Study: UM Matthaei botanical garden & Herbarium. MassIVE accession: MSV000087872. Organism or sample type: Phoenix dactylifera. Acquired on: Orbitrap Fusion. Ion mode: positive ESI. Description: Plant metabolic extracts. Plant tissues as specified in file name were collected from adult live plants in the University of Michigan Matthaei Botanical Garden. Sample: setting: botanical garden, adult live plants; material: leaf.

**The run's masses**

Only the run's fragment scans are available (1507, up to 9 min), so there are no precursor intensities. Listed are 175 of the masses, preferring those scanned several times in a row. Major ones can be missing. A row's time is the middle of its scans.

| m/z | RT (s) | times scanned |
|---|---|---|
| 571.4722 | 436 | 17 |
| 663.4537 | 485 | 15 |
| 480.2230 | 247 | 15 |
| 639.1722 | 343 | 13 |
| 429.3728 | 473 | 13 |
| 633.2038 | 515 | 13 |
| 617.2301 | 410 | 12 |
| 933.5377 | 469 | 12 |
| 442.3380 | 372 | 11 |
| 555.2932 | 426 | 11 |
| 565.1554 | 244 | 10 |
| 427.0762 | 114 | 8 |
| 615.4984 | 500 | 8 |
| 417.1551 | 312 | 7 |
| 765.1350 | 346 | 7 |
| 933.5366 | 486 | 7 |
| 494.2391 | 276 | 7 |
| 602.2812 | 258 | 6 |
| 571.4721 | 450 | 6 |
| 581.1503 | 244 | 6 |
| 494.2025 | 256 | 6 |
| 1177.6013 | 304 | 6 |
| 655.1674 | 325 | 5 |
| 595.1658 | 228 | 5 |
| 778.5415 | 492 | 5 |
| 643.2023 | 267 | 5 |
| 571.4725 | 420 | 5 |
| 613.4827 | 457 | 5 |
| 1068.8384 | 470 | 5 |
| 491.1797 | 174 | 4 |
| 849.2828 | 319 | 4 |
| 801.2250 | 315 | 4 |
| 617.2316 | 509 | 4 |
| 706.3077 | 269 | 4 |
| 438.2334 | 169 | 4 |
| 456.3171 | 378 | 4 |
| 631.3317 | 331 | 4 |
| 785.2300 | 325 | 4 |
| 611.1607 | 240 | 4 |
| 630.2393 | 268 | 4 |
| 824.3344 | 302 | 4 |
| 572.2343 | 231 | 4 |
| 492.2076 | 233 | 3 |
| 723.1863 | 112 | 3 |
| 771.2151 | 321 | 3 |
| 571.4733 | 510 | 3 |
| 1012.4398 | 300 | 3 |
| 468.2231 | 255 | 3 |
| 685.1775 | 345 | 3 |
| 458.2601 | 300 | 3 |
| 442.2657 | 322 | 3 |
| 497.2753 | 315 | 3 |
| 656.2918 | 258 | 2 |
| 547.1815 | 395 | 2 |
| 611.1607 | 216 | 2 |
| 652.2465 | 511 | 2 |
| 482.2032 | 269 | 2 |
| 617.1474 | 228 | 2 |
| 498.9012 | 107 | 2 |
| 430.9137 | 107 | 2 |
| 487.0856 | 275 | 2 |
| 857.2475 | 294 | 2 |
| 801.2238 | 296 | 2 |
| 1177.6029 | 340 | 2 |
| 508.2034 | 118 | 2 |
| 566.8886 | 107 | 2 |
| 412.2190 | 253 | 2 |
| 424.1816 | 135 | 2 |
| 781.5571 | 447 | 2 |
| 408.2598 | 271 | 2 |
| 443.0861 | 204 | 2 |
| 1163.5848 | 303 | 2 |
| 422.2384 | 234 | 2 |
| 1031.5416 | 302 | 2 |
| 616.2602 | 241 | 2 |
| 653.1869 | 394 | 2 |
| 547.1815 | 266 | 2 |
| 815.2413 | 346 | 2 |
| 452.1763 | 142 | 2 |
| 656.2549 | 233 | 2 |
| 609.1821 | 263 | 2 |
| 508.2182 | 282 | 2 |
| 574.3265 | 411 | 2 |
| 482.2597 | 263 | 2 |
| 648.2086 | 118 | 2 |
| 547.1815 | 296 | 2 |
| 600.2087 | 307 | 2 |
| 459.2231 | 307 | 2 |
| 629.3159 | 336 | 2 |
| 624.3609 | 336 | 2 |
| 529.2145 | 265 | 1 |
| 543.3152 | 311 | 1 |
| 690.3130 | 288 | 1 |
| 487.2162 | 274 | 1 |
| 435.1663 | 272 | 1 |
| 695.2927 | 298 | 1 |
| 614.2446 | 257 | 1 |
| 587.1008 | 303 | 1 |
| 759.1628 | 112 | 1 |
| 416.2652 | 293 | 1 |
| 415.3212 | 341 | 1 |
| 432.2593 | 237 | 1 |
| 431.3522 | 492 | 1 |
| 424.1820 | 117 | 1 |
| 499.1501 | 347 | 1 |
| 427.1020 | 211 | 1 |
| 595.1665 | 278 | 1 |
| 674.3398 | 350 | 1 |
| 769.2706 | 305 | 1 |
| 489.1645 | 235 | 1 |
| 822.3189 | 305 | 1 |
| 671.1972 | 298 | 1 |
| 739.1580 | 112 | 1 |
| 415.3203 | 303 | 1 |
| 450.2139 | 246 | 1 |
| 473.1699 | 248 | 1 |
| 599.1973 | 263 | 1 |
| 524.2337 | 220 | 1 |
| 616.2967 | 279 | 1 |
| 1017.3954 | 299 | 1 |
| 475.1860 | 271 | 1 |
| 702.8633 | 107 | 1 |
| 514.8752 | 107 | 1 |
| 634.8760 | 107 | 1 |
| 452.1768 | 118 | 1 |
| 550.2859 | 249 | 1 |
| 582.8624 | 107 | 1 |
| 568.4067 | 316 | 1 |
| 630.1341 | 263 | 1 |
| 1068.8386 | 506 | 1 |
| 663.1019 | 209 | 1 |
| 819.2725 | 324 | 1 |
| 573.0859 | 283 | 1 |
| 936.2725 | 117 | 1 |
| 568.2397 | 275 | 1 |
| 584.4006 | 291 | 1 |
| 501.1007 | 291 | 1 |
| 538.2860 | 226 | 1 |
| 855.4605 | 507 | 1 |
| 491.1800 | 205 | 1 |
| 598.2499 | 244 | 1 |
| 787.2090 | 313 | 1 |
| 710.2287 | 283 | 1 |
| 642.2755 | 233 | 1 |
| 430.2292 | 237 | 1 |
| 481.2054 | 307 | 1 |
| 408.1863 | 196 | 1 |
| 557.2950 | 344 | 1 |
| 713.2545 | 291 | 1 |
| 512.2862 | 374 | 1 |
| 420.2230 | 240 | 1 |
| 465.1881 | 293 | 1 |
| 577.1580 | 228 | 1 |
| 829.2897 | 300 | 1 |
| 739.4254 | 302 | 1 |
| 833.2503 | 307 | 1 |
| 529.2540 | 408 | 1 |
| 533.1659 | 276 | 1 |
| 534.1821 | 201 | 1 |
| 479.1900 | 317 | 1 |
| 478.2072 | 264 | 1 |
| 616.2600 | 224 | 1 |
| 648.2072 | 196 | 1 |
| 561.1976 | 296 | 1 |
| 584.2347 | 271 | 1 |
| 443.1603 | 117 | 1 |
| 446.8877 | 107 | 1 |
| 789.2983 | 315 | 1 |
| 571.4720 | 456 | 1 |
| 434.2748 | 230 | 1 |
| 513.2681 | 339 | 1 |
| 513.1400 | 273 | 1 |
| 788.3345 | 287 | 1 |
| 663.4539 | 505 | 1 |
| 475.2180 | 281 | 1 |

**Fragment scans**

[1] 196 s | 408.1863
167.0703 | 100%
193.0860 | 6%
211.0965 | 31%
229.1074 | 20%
Tentatively COc1cc(CC(O)CO)cc(OC)c1OC1OC(CO)C(O)C(O)C1O or a related isomer (C17H26O10, [M+NH4]+). (p = 0.52).
Peak formulas, by exact mass:
  229.1074 = C11H17O5+
  211.0965 = C11H15O4+
  193.0860 = C11H13O3+
  167.0703 = C9H11O3+
Candidates for C17H26O10 [M+NH4]+, with the chance of each:
  COc1cc(CC(O)CO)cc(OC)c1OC1OC(CO)C(O)C(O)C1O 32%
  Todatriol glucoside, COc1cc(CC(O)COC2OC(CO)C(O)C(O)C2O)cc(O)c1OC 10%
  COc1cc(CC(O)COC2OC(CO)C(O)C(O)C2O)cc(OC)c1O 6%
  not listed 52%

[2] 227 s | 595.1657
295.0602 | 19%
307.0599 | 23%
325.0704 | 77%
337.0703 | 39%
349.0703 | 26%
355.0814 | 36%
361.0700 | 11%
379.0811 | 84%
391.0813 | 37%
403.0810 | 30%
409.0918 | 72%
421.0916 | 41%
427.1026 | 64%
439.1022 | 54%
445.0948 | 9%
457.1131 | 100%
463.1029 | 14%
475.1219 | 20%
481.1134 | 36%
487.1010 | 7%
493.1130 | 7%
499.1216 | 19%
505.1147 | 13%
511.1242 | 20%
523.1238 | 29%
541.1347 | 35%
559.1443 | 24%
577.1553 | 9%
Putatively Vicenin 2 (C27H30O15, [M+H]+): O=c1cc(-c2ccc(O)cc2)oc2c(C3OC(CO)C(O)C(O)C3O)c(O)c(C3OC(CO)C(O)C(O)C3O)c(O)c12 Isomers are not excluded.
Peak formulas, by exact mass:
  559.1443 = C27H27O13+
  541.1347 = C27H25O12+
  523.1238 = C27H23O11+
  511.1242 = C26H23O11+
  505.1147 = C27H21O10+
  499.1216 = C25H23O11+
  493.1130 = C26H21O10+
  481.1134 = C25H21O10+
  463.1029 = C25H19O9+
  457.1131 = C23H21O10+
  427.1026 = C22H19O9+
  355.0814 = C19H15O7+
  337.0703 = C19H13O6+
  325.0704 = C18H13O6+
  307.0599 = C18H11O5+
  295.0602 = C17H11O5+

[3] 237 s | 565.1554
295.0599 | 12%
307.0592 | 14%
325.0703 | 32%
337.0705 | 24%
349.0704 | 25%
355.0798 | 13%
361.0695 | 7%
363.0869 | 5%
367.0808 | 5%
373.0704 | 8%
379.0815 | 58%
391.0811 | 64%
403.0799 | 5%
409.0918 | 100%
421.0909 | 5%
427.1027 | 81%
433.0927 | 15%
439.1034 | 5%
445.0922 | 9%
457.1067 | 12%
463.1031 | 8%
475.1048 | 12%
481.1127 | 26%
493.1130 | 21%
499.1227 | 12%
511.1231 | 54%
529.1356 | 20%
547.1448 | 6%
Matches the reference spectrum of Isoschaftoside. Formula C26H28O14, ion [M+H]+, structure O=c1cc(-c2ccc(O)cc2)oc2c(C3OC(CO)C(O)C(O)C3O)c(O)c(C3OCC(O)C(O)C3O)c(O)c12. The isomer Schaftoside (O=c1cc(-c2ccc(O)cc2)oc2c(C3OCC(O)C(O)C3O)c(O)c(C3OC(CO)C(O)C(O)C3O)c(O)c12) fits about as well.
Peak formulas, by exact mass:
  529.1356 = C26H25O12+
  511.1231 = C26H23O11+
  499.1227 = C25H23O11+
  493.1130 = C26H21O10+
  481.1127 = C25H21O10+
  475.1048 = C26H19O9+
  463.1031 = C25H19O9+
  445.0922 = C25H17O8+
  439.1034 = C23H19O9+
  433.0927 = C24H17O8+
  427.1027 = C22H19O9+
  421.0909 = C23H17O8+
  403.0799 = C23H15O7+
  367.0808 = C20H15O7+
  355.0798 = C19H15O7+
  337.0705 = C19H13O6+
  325.0703 = C18H13O6+
  307.0592 = C18H11O5+
  295.0599 = C17H11O5+

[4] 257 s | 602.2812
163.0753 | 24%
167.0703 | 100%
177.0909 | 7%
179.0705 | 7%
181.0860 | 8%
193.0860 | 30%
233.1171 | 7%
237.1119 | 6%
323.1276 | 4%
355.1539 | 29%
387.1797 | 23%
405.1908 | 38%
Tentatively COc1cc(CC(CO)C(COC2OC(CO)C(O)C(O)C2O)Cc2cc(OC)c(O)c(OC)c2)cc(OC)c1O or a related isomer (C28H40O13, [M+NH4]+). (p = 0.51). Likely class: Lignan glycosides.
Peak formulas, by exact mass:
  405.1908 = C22H29O7+
  323.1276 = C20H19O4+
  237.1119 = C13H17O4+
  233.1171 = C14H17O3+
  193.0860 = C11H13O3+
  181.0860 = C10H13O3+
  179.0705 = C10H11O3+
  177.0909 = C11H13O2+
  167.0703 = C9H11O3+
  163.0753 = C10H11O2+
Candidates for C28H40O13 [M+NH4]+, with the chance of each:
  COc1cc(CC(CO)C(COC2OC(CO)C(O)C(O)C2O)Cc2cc(OC)c(O)c(OC)c2)cc(OC)c1O 23%
  COCC(Cc1cc(OC)c(O)c(OC)c1)C(COC1OC(CO)C(O)C(O)C1O)Cc1cc(O)c(O)c(OC)c1 4%
  COc1cc(CC(CO)C(CO)Cc2cc(OC)c(OC3OC(CO)C(O)C(O)C3O)c(OC)c2)cc(OC)c1O 3%
  not listed 70%

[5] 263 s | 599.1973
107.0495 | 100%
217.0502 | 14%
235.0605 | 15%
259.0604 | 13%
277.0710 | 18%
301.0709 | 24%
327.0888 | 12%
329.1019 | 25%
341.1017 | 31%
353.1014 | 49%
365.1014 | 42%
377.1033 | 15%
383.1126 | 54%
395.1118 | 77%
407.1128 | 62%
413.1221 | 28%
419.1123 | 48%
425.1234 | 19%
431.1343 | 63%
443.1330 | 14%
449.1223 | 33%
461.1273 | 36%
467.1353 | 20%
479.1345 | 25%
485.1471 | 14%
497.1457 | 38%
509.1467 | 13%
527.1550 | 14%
Tentatively Phloretin + C-Hex, C-Hex, O=C(CCc1ccc(O)cc1)c1c(O)c(C2OC(CO)C(O)C(O)C2O)c(O)c(C2OC(CO)C(O)C(O)C2O)c1O (C27H34O15, [M+H]+). (p = 0.52).
Peak formulas, by exact mass:
  527.1550 = C27H27O11+
  509.1467 = C27H25O10+
  497.1457 = C26H25O10+
  485.1471 = C25H25O10+
  479.1345 = C26H23O9+
  467.1353 = C25H23O9+
  461.1273 = C19H25O13+
  449.1223 = C25H21O8+
  431.1343 = C22H23O9+
  419.1123 = C24H19O7+
  341.1017 = C19H17O6+
  329.1019 = C18H17O6+
  301.0709 = C16H13O6+
  277.0710 = C14H13O6+
  259.0604 = C14H11O5+
  235.0605 = C12H11O5+
  217.0502 = C12H9O4+
  107.0495 = C7H7O+
Candidates for C27H34O15 [M+H]+, with the chance of each:
  Phloretin + C-Hex, C-Hex, O=C(CCc1ccc(O)cc1)c1c(O)c(C2OC(CO)C(O)C(O)C2O)c(O)c(C2OC(CO)C(O)C(O)C2O)c1O 52%
  O=C(CCc1cc(C2OC(CO)C(O)C(O)C2O)c(O)c(C2OC(CO)C(O)C(O)C2O)c1)c1c(O)cc(O)cc1O 3%
  not listed 45%

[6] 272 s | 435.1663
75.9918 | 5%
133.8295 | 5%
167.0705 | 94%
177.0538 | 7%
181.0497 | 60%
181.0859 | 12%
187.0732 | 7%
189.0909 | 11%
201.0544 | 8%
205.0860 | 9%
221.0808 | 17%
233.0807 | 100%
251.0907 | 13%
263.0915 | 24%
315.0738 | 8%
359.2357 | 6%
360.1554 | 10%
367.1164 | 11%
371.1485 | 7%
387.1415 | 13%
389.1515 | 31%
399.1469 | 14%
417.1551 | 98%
Tentatively Ciwujiatone, COc1cc(C(=O)C2COC(c3cc(OC)c(O)c(OC)c3)C2CO)cc(OC)c1O or a related isomer (C22H26O9, [M+H]+). (p = 0.51).
Peak formulas, by exact mass:
  417.1551 = C22H25O8+
  371.1485 = C21H23O6+
  367.1164 = C21H19O6+
  263.0915 = C14H15O5+
  251.0907 = C13H15O5+
  233.0807 = C13H13O4+
  221.0808 = C12H13O4+
  205.0860 = C12H13O3+
  201.0544 = C12H9O3+
  189.0909 = C12H13O2+
  181.0859 = C10H13O3+
  181.0497 = C9H9O4+
  167.0705 = C9H11O3+
Candidates for C22H26O9 [M+H]+, with the chance of each:
  Ciwujiatone, COc1cc(C(=O)C2COC(c3cc(OC)c(O)c(OC)c3)C2CO)cc(OC)c1O 42%
  COc1cc(C2OCC3C2COC3(O)c2cc(OC)c(O)c(OC)c2)cc(OC)c1O (in silico) 3%
  not listed 55%

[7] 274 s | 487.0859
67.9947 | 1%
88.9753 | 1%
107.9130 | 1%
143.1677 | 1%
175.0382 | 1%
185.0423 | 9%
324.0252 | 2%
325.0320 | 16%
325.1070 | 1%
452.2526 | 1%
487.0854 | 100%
Tentatively Hyperoside, O=c1c(OC2OC(CO)C(O)C(O)C2O)c(-c2ccc(O)c(O)c2)oc2cc(O)cc(O)c12 or a related isomer (C21H20O12, [M+Na]+). (p = 0.64).
Peak formulas, by exact mass:
  487.0854 = C21H20NaO12+ precursor
  325.1070 = C19H17O5+
  325.0320 = C15H10NaO7+
  324.0252 = C15H9NaO7+•
  185.0423 = C6H10NaO5+
  175.0382 = C10H7O3+

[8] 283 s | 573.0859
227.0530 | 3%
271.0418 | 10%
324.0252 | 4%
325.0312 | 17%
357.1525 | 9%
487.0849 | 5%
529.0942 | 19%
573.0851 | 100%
Formula C24H22O15, ion [M+Na]+. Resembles Quercetin 3-O-malonylglucoside (O=C(O)CC(=O)OCC1OC(Oc2c(-c3ccc(O)c(O)c3)oc3cc(O)cc(O)c3c2=O)C(O)C(O)C1O) but not peak for peak; possibly an isomer.
Peak formulas, by exact mass:
  573.0851 = C24H22NaO15+ precursor
  529.0942 = C23H22NaO13+
  487.0849 = C21H20NaO12+
  325.0312 = C15H10NaO7+
  271.0418 = C9H12NaO8+
  227.0530 = C8H12NaO6+

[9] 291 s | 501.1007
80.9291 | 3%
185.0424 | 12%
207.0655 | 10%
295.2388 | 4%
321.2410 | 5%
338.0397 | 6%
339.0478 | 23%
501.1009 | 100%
Tentatively Isorhamnetin-3-O-glucoside, COc1cc(-c2oc3cc(O)cc(O)c3c(=O)c2OC2OC(CO)C(O)C(O)C2O)ccc1O or a related isomer (C22H22O12, [M+Na]+). (p = 0.62).
Peak formulas, by exact mass:
  501.1009 = C22H22NaO12+ precursor
  339.0478 = C16H12NaO7+
  338.0397 = C16H11NaO7+•
  207.0655 = C11H11O4+
  185.0424 = C6H10NaO5+

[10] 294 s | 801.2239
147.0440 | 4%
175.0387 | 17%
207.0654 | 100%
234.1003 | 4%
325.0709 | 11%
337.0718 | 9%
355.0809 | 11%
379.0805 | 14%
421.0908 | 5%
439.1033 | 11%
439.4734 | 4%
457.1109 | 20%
Tentatively COc1cc(C=CC(=O)OC2C(c3c(O)c(C4OC(CO)C(O)C(O)C4O)c4oc(-c5ccc(O)cc5)cc(=O)c4c3O)OC(CO)C(O)C2O)cc(OC)c1O or a related isomer (C38H40O19, [M+H]+). (p = 0.52). Likely class: Flavonoids.
Peak formulas, by exact mass:
  439.1033 = C23H19O9+
  421.0908 = C23H17O8+
  379.0805 = C21H15O7+
  355.0809 = C19H15O7+
  337.0718 = C19H13O6+
  325.0709 = C18H13O6+
  207.0654 = C11H11O4+
  175.0387 = C10H7O3+
  147.0440 = C9H7O2+

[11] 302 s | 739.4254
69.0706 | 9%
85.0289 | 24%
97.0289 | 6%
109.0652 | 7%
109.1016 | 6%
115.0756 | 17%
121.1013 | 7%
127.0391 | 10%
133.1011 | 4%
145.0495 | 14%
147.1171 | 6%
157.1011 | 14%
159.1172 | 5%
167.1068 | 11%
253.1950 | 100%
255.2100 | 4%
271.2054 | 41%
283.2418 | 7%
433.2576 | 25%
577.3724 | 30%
Tentatively CC(CCC1(O)OC2CC3C4CC=C5CC(OC6OC(CO)C(O)C(O)C6O)CCC5(C)C4CCC3(C)C2C1C)COC1OC(CO)C(O)C(O)C1O or a related isomer (C39H64O14, [M+H-H2O]+). (p = 0.51).
Peak formulas, by exact mass:
  577.3724 = C33H53O8+
  433.2576 = C25H37O6+
  283.2418 = C21H31+
  271.2054 = C19H27O+
  255.2100 = C19H27+
  253.1950 = C19H25+
  167.1068 = C10H15O2+
  159.1172 = C12H15+
  157.1011 = C12H13+
  147.1171 = C11H15+
  145.0495 = C6H9O4+
  133.1011 = C10H13+
  127.0391 = C6H7O3+
  121.1013 = C9H13+
  115.0756 = C6H11O2+
  109.1016 = C8H13+
  109.0652 = C7H9O+
  97.0289 = C5H5O2+
  85.0289 = C4H5O2+
  69.0706 = C5H9+
Candidates, with the chance of each:
  CC(CCC1(O)OC2CC3C4CC=C5CC(OC6OC(CO)C(O)C(O)C6O)CCC5(C)C4CCC3(C)C2C1C)COC1OC(CO)C(O)C(O)C1O as [M+H-H2O]+ 13%
  Funkioside C, CC1CCC2(OC1)OC1CC3C4CC=C5CC(OC6OC(CO)C(OC7OC(CO)C(O)C(O)C7O)C(O)C6O)CCC5(C)C4CCC3(C)C1C2C as [M+H]+ 13%
  Melongoside F, CC1CCC2(OC1)OC1CC3C4CC=C5CC(OC6OC(CO)C(O)C(O)C6OC6OC(CO)C(O)C(O)C6O)CCC5(C)C4CCC3(C)C1C2C as [M+H]+ 7%
  CC1CCC2(OC1)OC1CC3C4CC=C5CC(OC6OC(CO)C(O)C(OC7OC(CO)C(O)C(O)C7O)C6O)CCC5(C)C4CCC3(C)C1C2C as [M+H]+ 4%
  not listed 63%

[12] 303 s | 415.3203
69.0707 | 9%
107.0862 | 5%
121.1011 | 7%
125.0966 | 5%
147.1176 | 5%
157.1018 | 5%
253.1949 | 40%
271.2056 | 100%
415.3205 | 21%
Neutral formula C27H42O3 ([M+H]+); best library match diosgenin, SMILES CC1CCC2(OC1)OC1CC3C4CC=C5CC(O)CCC5(C)C4CCC3(C)C1C2C.
Peak formulas, by exact mass:
  415.3205 = C27H43O3+ precursor
  271.2056 = C19H27O+
  253.1949 = C19H25+
  157.1018 = C12H13+
  147.1176 = C11H15+
  121.1011 = C9H13+
  107.0862 = C8H11+
  69.0707 = C5H9+

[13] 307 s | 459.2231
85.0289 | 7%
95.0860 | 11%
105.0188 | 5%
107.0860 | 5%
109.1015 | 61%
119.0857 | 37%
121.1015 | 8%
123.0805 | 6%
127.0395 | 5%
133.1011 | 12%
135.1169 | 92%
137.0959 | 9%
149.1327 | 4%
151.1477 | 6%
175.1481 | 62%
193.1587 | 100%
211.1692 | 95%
Tentatively CC1=CC(=O)CC(C)(C)C1CCC(C)OC1OC(COC(=O)CC(=O)O)C(O)C(O)C1O or a related isomer (C22H34O10, [M+H]+). (p = 0.70).
Peak formulas, by exact mass:
  211.1692 = C13H23O2+
  193.1587 = C13H21O+
  175.1481 = C13H19+
  151.1477 = C11H19+
  149.1327 = C11H17+
  137.0959 = C9H13O+
  135.1169 = C10H15+
  133.1011 = C10H13+
  127.0395 = C6H7O3+
  123.0805 = C8H11O+
  121.1015 = C9H13+
  119.0857 = C9H11+
  109.1015 = C8H13+
  107.0860 = C8H11+
  105.0188 = C3H5O4+
  95.0860 = C7H11+
  85.0289 = C4H5O2+

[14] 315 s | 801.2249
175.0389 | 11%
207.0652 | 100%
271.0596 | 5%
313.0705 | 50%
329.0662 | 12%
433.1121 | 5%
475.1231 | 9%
Tentatively 6'''-O-Sinapoylsaponarin, COc1cc(C=CC(=O)OCC2OC(Oc3cc4oc(-c5ccc(O)cc5)cc(=O)c4c(O)c3C3OC(CO)C(O)C(O)C3O)C(O)C(O)C2O)cc(OC)c1O or a related isomer (C38H40O19, [M+H]+). (p = 0.52).
Peak formulas, by exact mass:
  475.1231 = C23H23O11+
  433.1121 = C21H21O10+
  329.0662 = C17H13O7+
  313.0705 = C17H13O6+
  271.0596 = C15H11O5+
  207.0652 = C11H11O4+
  175.0389 = C10H7O3+
Candidates for C38H40O19 [M+H]+, with the chance of each:
  6'''-O-Sinapoylsaponarin, COc1cc(C=CC(=O)OCC2OC(Oc3cc4oc(-c5ccc(O)cc5)cc(=O)c4c(O)c3C3OC(CO)C(O)C(O)C3O)C(O)C(O)C2O)cc(OC)c1O 10%
  2''-O-(6-sinapoylglucosyl)isovitexin, COc1cc(C=CC(=O)OCC2OC(OC3C(c4c(O)cc5oc(-c6ccc(O)cc6)cc(=O)c5c4O)OC(CO)C(O)C3O)C(O)C(O)C2O)cc(OC)c1O 7%
  not listed 83%

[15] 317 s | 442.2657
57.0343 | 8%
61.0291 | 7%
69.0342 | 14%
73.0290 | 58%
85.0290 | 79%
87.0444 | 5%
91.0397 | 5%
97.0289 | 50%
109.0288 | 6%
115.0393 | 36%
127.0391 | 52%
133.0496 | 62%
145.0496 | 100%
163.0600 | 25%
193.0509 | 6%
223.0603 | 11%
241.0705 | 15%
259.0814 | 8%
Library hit: 2-octoxy-6-[[(2S,3R,4S,5R)-3,4,5-trihydroxyoxan-2-yl]oxymethyl]oxane-3,4,5-triol; C19H36O10; [M+NH4]+; OC1C(OCCCCCCCC)OC(COC2OCC(O)C(O)C2O)C(O)C1O. No standard was run, so an isomer is possible.
Peak formulas, by exact mass:
  241.0705 = C11H13O6+
  223.0603 = C11H11O5+
  163.0600 = C6H11O5+
  145.0496 = C6H9O4+
  133.0496 = C5H9O4+
  127.0391 = C6H7O3+
  115.0393 = C5H7O3+
  109.0288 = C6H5O2+
  97.0289 = C5H5O2+
  91.0397 = C3H7O3+
  87.0444 = C4H7O2+
  85.0290 = C4H5O2+
  73.0290 = C3H5O2+
  69.0342 = C4H5O+
  61.0291 = C2H5O2+
  57.0343 = C3H5O+

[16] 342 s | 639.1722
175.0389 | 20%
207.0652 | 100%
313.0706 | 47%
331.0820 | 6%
Tentatively COc1cc(C=CC(=O)OC2C(c3c(O)cc4oc(-c5ccc(O)cc5)cc(=O)c4c3O)OC(CO)C(O)C2O)cc(OC)c1O or a related isomer (C32H30O14, [M+H]+). (p = 0.53).
Peak formulas, by exact mass:
  331.0820 = C17H15O7+
  313.0706 = C17H13O6+
  207.0652 = C11H11O4+
  175.0389 = C10H7O3+
Candidates for C32H30O14 [M+H]+, with the chance of each:
  COc1cc(C=CC(=O)OC2C(c3c(O)cc4oc(-c5ccc(O)cc5)cc(=O)c4c3O)OC(CO)C(O)C2O)cc(OC)c1O 35%
  COc1cc(C=CC(=O)Oc2cc3oc(-c4ccc(O)cc4)cc(=O)c3c(O)c2C2OC(CO)C(O)C(O)C2O)cc(OC)c1O 4%
  COc1cc(C=CC(=O)OCC2OC(c3c(O)cc4oc(-c5ccc(O)cc5)cc(=O)c4c3O)C(O)C(O)C2O)cc(OC)c1O (in silico) 3%
  not listed 58%

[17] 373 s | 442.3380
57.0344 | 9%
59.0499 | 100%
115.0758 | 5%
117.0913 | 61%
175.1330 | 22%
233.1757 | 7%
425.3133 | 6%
Likely PPG (7), CC(O)COC(C)COC(C)COC(C)COC(C)COC(C)COC(C)CO (C21H44O8, [M+NH4]+). (p = 0.86).
Peak formulas, by exact mass:
  425.3133 = C21H45O8+
  233.1757 = C12H25O4+
  175.1330 = C9H19O3+
  117.0913 = C6H13O2+
  115.0758 = C6H11O2+
  59.0499 = C3H7O+
  57.0344 = C3H5O+
Candidates for C21H44O8 [M+NH4]+, with the chance of each:
  PPG (7), CC(O)COC(C)COC(C)COC(C)COC(C)COC(C)COC(C)CO 86%
  CC(O)COCC(C)OCC(C)OCC(C)OCC(C)OCC(C)OCC(C)O 3%
  not listed 11%

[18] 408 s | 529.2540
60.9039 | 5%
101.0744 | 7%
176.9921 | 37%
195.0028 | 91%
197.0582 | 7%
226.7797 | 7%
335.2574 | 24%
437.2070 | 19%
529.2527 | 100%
A weak lead: LPG 18:3, C24H43O9P, [M+Na]+. (p = 0.52).
Peak formulas, by exact mass:
  529.2527 = C24H43NaO9P+ precursor
  195.0028 = C3H9NaO6P+
  176.9921 = C3H7NaO5P+

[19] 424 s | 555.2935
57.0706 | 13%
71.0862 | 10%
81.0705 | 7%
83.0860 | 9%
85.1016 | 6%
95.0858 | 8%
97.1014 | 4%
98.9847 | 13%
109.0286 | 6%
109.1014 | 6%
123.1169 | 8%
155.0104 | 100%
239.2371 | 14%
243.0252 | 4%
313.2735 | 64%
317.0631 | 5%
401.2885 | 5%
A weak lead: LPI 16:0, C25H49O12P, [M+H-H2O]+. (p = 0.68).
Peak formulas, by exact mass:
  401.2885 = C22H41O6+
  317.0631 = C9H18O10P+
  313.2735 = C19H37O3+
  239.2371 = C16H31O+
  155.0104 = C3H8O5P+
  123.1169 = C9H15+
  109.1014 = C8H13+
  109.0286 = C6H5O2+
  98.9847 = H4O4P+
  97.1014 = C7H13+
  95.0858 = C7H11+
  85.1016 = C6H13+
  83.0860 = C6H11+
  81.0705 = C6H9+
  71.0862 = C5H11+
  57.0706 = C4H9+

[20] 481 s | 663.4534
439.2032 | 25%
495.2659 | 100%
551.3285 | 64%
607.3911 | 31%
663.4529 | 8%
[M+H]+ of Tris(2,4-di-tert-butylphenyl)phosphate (C42H63O4P); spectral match. CC(C)(C)c1ccc(OP(=O)(Oc2ccc(C(C)(C)C)cc2C(C)(C)C)Oc2ccc(C(C)(C)C)cc2C(C)(C)C)c(C(C)(C)C)c1.
Peak formulas, by exact mass:
  663.4529 = C42H64O4P+ precursor
  607.3911 = C38H56O4P+
  551.3285 = C34H48O4P+
  495.2659 = C30H40O4P+
  439.2032 = C26H32O4P+

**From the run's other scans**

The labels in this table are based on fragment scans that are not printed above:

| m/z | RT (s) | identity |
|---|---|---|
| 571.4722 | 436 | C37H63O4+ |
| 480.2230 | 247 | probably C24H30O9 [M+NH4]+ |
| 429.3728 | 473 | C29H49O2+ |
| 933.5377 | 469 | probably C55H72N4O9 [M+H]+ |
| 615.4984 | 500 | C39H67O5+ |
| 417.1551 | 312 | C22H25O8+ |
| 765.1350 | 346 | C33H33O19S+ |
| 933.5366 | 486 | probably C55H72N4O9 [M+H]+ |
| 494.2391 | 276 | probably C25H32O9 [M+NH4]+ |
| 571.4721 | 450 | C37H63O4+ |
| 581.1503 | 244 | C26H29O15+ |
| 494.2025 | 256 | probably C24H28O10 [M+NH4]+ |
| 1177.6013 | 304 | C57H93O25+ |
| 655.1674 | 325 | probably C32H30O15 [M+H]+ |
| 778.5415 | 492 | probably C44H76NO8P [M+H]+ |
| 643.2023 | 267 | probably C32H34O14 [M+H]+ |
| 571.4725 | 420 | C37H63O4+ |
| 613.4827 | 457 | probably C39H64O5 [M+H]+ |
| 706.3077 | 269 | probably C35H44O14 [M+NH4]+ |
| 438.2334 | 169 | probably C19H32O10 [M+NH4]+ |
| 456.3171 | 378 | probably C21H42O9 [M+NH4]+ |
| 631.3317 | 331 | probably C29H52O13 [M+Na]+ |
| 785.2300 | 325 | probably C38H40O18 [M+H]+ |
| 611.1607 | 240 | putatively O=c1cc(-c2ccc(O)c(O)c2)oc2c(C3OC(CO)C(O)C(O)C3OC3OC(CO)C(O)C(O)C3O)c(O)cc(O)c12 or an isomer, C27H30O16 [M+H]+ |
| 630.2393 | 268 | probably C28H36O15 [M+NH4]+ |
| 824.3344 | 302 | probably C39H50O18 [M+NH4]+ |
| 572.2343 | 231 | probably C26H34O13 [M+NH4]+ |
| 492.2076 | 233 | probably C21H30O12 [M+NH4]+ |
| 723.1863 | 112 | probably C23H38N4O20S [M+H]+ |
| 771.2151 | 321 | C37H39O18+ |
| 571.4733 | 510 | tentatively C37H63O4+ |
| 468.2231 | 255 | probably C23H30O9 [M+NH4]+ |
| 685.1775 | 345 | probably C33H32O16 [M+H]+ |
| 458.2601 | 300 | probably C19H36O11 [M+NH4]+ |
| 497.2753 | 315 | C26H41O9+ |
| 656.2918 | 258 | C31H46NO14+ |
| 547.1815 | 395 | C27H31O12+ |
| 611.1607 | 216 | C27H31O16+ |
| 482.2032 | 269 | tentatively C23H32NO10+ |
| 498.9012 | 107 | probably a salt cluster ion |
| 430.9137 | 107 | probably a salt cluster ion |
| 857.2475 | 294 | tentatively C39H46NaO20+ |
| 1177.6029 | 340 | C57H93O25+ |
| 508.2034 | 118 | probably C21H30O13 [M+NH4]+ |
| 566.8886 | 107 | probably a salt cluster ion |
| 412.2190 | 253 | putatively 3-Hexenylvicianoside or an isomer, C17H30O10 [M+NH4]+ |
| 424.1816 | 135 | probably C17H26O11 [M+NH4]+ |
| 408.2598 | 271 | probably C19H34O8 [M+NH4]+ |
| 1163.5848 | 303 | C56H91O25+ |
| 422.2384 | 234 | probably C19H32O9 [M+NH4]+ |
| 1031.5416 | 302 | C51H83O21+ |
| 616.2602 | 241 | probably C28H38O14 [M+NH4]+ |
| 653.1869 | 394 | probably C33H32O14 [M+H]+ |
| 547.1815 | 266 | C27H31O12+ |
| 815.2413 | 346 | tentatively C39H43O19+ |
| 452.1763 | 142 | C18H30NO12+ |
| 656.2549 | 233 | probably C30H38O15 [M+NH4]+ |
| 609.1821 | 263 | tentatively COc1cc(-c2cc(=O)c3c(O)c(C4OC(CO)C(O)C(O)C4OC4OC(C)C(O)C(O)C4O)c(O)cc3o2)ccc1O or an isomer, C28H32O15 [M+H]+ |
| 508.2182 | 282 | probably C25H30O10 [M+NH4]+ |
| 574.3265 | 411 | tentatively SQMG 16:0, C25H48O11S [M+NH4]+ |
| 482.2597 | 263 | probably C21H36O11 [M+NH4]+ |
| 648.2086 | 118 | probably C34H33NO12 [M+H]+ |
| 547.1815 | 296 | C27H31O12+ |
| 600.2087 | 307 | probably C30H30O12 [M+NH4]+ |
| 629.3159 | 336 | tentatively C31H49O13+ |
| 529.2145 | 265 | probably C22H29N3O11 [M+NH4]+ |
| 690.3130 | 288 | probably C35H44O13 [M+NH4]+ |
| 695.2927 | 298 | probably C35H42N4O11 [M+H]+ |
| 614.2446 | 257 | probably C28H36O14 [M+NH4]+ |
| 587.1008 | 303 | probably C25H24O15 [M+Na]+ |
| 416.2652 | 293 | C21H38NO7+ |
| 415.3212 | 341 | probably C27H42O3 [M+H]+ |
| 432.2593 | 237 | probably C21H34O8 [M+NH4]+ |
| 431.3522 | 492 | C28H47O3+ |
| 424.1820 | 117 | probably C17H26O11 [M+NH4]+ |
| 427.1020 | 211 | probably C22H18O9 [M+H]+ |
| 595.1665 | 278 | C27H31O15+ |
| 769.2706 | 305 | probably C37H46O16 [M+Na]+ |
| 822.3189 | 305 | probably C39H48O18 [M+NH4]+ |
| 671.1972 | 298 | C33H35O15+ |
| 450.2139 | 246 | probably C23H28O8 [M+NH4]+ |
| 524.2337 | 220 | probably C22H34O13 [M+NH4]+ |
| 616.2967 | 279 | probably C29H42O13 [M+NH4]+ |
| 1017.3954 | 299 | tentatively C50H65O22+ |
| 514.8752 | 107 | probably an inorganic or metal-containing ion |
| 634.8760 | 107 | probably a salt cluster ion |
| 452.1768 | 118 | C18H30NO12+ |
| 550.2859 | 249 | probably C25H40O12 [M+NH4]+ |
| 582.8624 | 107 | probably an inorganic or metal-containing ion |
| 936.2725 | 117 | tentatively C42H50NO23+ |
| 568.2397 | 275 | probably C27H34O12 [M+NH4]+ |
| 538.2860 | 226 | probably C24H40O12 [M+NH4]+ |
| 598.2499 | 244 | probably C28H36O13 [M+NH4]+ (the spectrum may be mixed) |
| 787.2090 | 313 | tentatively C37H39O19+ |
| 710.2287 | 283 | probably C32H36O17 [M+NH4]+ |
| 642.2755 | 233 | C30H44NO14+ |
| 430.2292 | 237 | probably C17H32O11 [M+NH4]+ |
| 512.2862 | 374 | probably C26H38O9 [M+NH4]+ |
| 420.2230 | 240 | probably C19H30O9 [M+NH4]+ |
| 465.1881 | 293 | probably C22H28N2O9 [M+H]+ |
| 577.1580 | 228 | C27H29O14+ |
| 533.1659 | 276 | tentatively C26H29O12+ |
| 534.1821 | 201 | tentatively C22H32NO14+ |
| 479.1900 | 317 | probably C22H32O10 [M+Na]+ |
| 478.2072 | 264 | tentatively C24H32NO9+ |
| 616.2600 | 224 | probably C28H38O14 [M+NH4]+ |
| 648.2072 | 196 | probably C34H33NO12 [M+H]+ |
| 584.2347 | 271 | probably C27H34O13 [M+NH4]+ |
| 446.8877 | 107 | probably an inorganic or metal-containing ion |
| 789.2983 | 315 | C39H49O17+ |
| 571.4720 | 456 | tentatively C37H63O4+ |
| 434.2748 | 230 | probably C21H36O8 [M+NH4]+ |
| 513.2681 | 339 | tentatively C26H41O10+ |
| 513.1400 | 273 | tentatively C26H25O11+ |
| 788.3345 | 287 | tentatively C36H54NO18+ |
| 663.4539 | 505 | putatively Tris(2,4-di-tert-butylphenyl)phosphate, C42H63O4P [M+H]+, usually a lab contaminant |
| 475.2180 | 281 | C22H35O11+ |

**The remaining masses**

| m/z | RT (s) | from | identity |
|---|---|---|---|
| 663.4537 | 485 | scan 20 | putatively Tris(2,4-di-tert-butylphenyl)phosphate, C42H63O4P [M+H]+, usually a lab contaminant |
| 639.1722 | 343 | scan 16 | tentatively COc1cc(C=CC(=O)OC2C(c3c(O)cc4oc(-c5ccc(O)cc5)cc(=O)c4c3O)OC(CO)C(O)C2O)cc(OC)c1O or an isomer, C32H30O14 [M+H]+ |
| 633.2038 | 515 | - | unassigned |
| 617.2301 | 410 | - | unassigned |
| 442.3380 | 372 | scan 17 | likely PPG (7), C21H44O8 [M+NH4]+, usually a lab contaminant |
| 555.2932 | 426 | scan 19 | tentatively LPI 16:0, C25H49O12P [M+H-H2O]+ |
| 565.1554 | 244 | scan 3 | putatively Isoschaftoside or an isomer, C26H28O14 [M+H]+ |
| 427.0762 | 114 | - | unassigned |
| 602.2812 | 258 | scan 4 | tentatively COc1cc(CC(CO)C(COC2OC(CO)C(O)C(O)C2O)Cc2cc(OC)c(O)c(OC)c2)cc(OC)c1O or an isomer, C28H40O13 [M+NH4]+ |
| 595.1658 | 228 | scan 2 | putatively Vicenin 2, C27H30O15 [M+H]+ |
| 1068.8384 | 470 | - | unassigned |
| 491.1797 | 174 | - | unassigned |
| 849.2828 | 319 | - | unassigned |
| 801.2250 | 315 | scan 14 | tentatively 6'''-O-Sinapoylsaponarin or an isomer, C38H40O19 [M+H]+ |
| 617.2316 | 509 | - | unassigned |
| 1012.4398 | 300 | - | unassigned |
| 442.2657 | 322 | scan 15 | putatively 2-octoxy-6-[[(2S,3R,4S,5R)-3,4,5-trihydroxyoxan-2-yl]oxymethyl]oxane-3,4,5-triol or an isomer, C19H36O10 [M+NH4]+ |
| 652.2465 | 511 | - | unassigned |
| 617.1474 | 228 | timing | probably [M+Na]+ of the molecule that gives 595.1658 (putatively Vicenin 2) |
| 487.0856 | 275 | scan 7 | tentatively Hyperoside or an isomer, C21H20O12 [M+Na]+ |
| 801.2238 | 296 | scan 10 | tentatively COc1cc(C=CC(=O)OC2C(c3c(O)c(C4OC(CO)C(O)C(O)C4O)c4oc(-c5ccc(O)cc5)cc(=O)c4c3O)OC(CO)C(O)C2O)cc(OC)c1O or an isomer, C38H40O19 [M+H]+ |
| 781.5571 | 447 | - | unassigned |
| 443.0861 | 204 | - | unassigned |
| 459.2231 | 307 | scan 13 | tentatively CC1=CC(=O)CC(C)(C)C1CCC(C)OC1OC(COC(=O)CC(=O)O)C(O)C(O)C1O or an isomer, C22H34O10 [M+H]+ |
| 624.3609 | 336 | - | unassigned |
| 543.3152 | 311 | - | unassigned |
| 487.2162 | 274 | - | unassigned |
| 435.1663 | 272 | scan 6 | tentatively Ciwujiatone or an isomer, C22H26O9 [M+H]+ |
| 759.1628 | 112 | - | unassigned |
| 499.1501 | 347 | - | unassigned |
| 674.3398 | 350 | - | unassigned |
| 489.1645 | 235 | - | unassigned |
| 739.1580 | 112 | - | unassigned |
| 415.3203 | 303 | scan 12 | putatively diosgenin, C27H42O3 [M+H]+ |
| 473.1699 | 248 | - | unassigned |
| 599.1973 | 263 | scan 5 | tentatively Phloretin + C-Hex, C-Hex, C27H34O15 [M+H]+ |
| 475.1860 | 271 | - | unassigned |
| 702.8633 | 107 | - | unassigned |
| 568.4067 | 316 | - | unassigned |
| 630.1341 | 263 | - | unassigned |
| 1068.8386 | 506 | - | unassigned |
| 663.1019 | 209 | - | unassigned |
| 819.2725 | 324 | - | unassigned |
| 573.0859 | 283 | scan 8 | tentatively Quercetin 3-O-malonylglucoside or an isomer, C24H22O15 [M+Na]+ |
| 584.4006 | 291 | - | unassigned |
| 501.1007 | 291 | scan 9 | tentatively Isorhamnetin-3-O-glucoside or an isomer, C22H22O12 [M+Na]+ |
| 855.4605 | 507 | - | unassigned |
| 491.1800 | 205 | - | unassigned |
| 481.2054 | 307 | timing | probably [M+Na]+ of the molecule that gives 459.2231 (C22H34O10) |
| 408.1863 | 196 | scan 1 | tentatively COc1cc(CC(O)CO)cc(OC)c1OC1OC(CO)C(O)C(O)C1O or an isomer, C17H26O10 [M+NH4]+ |
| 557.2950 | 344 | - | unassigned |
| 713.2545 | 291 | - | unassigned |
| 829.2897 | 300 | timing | probably [M+Na]+ of the molecule that gives 824.3344 (C39H50O18) |
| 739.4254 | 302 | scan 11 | tentatively CC(CCC1(O)OC2CC3C4CC=C5CC(OC6OC(CO)C(O)C(O)C6O)CCC5(C)C4CCC3(C)C2C1C)COC1OC(CO)C(O)C(O)C1O or an isomer, C39H64O14 [M+H-H2O]+ |
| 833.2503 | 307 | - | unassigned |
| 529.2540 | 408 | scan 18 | tentatively LPG 18:3, C24H43O9P [M+Na]+ |
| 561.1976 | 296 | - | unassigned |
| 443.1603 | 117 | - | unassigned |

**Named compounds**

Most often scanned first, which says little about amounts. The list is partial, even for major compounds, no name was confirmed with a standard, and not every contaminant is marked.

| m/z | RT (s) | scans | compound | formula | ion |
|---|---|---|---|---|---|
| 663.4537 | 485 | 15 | putatively Tris(2,4-di-tert-butylphenyl)phosphate, usually a lab contaminant | C42H63O4P | [M+H]+ |
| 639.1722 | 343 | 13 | tentatively COc1cc(C=CC(=O)OC2C(c3c(O)cc4oc(-c5ccc(O)cc5)cc(=O)c4c3O)OC(CO)C(O)C2O)cc(OC)c1O or an isomer | C32H30O14 | [M+H]+ |
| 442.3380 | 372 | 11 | likely PPG (7), usually a lab contaminant | C21H44O8 | [M+NH4]+ |
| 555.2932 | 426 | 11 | tentatively LPI 16:0 | C25H49O12P | [M+H-H2O]+ |
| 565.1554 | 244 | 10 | putatively Isoschaftoside or an isomer | C26H28O14 | [M+H]+ |
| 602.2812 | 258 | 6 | tentatively COc1cc(CC(CO)C(COC2OC(CO)C(O)C(O)C2O)Cc2cc(OC)c(O)c(OC)c2)cc(OC)c1O or an isomer | C28H40O13 | [M+NH4]+ |
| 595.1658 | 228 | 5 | putatively Vicenin 2 | C27H30O15 | [M+H]+ |
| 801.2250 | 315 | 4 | tentatively 6'''-O-Sinapoylsaponarin or an isomer | C38H40O19 | [M+H]+ |
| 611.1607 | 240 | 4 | putatively O=c1cc(-c2ccc(O)c(O)c2)oc2c(C3OC(CO)C(O)C(O)C3OC3OC(CO)C(O)C(O)C3O)c(O)cc(O)c12 or an isomer | C27H30O16 | [M+H]+ |
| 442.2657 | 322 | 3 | putatively 2-octoxy-6-[[(2S,3R,4S,5R)-3,4,5-trihydroxyoxan-2-yl]oxymethyl]oxane-3,4,5-triol or an isomer | C19H36O10 | [M+NH4]+ |
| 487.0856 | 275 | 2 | tentatively Hyperoside or an isomer | C21H20O12 | [M+Na]+ |
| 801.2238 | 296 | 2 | tentatively COc1cc(C=CC(=O)OC2C(c3c(O)c(C4OC(CO)C(O)C(O)C4O)c4oc(-c5ccc(O)cc5)cc(=O)c4c3O)OC(CO)C(O)C2O)cc(OC)c1O or an isomer | C38H40O19 | [M+H]+ |
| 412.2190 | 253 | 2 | putatively 3-Hexenylvicianoside or an isomer | C17H30O10 | [M+NH4]+ |
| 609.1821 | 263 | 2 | tentatively COc1cc(-c2cc(=O)c3c(O)c(C4OC(CO)C(O)C(O)C4OC4OC(C)C(O)C(O)C4O)c(O)cc3o2)ccc1O or an isomer | C28H32O15 | [M+H]+ |
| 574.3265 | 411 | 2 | tentatively SQMG 16:0 | C25H48O11S | [M+NH4]+ |
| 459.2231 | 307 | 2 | tentatively CC1=CC(=O)CC(C)(C)C1CCC(C)OC1OC(COC(=O)CC(=O)O)C(O)C(O)C1O or an isomer | C22H34O10 | [M+H]+ |
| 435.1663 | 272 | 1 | tentatively Ciwujiatone or an isomer | C22H26O9 | [M+H]+ |
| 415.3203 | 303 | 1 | putatively diosgenin | C27H42O3 | [M+H]+ |
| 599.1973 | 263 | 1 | tentatively Phloretin + C-Hex, C-Hex | C27H34O15 | [M+H]+ |
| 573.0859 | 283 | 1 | tentatively Quercetin 3-O-malonylglucoside or an isomer | C24H22O15 | [M+Na]+ |
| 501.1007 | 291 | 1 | tentatively Isorhamnetin-3-O-glucoside or an isomer | C22H22O12 | [M+Na]+ |
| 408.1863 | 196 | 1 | tentatively COc1cc(CC(O)CO)cc(OC)c1OC1OC(CO)C(O)C(O)C1O or an isomer | C17H26O10 | [M+NH4]+ |
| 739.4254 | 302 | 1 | tentatively CC(CCC1(O)OC2CC3C4CC=C5CC(OC6OC(CO)C(O)C(O)C6O)CCC5(C)C4CCC3(C)C2C1C)COC1OC(CO)C(O)C(O)C1O or an isomer | C39H64O14 | [M+H-H2O]+ |
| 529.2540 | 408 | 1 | tentatively LPG 18:3 | C24H43O9P | [M+Na]+ |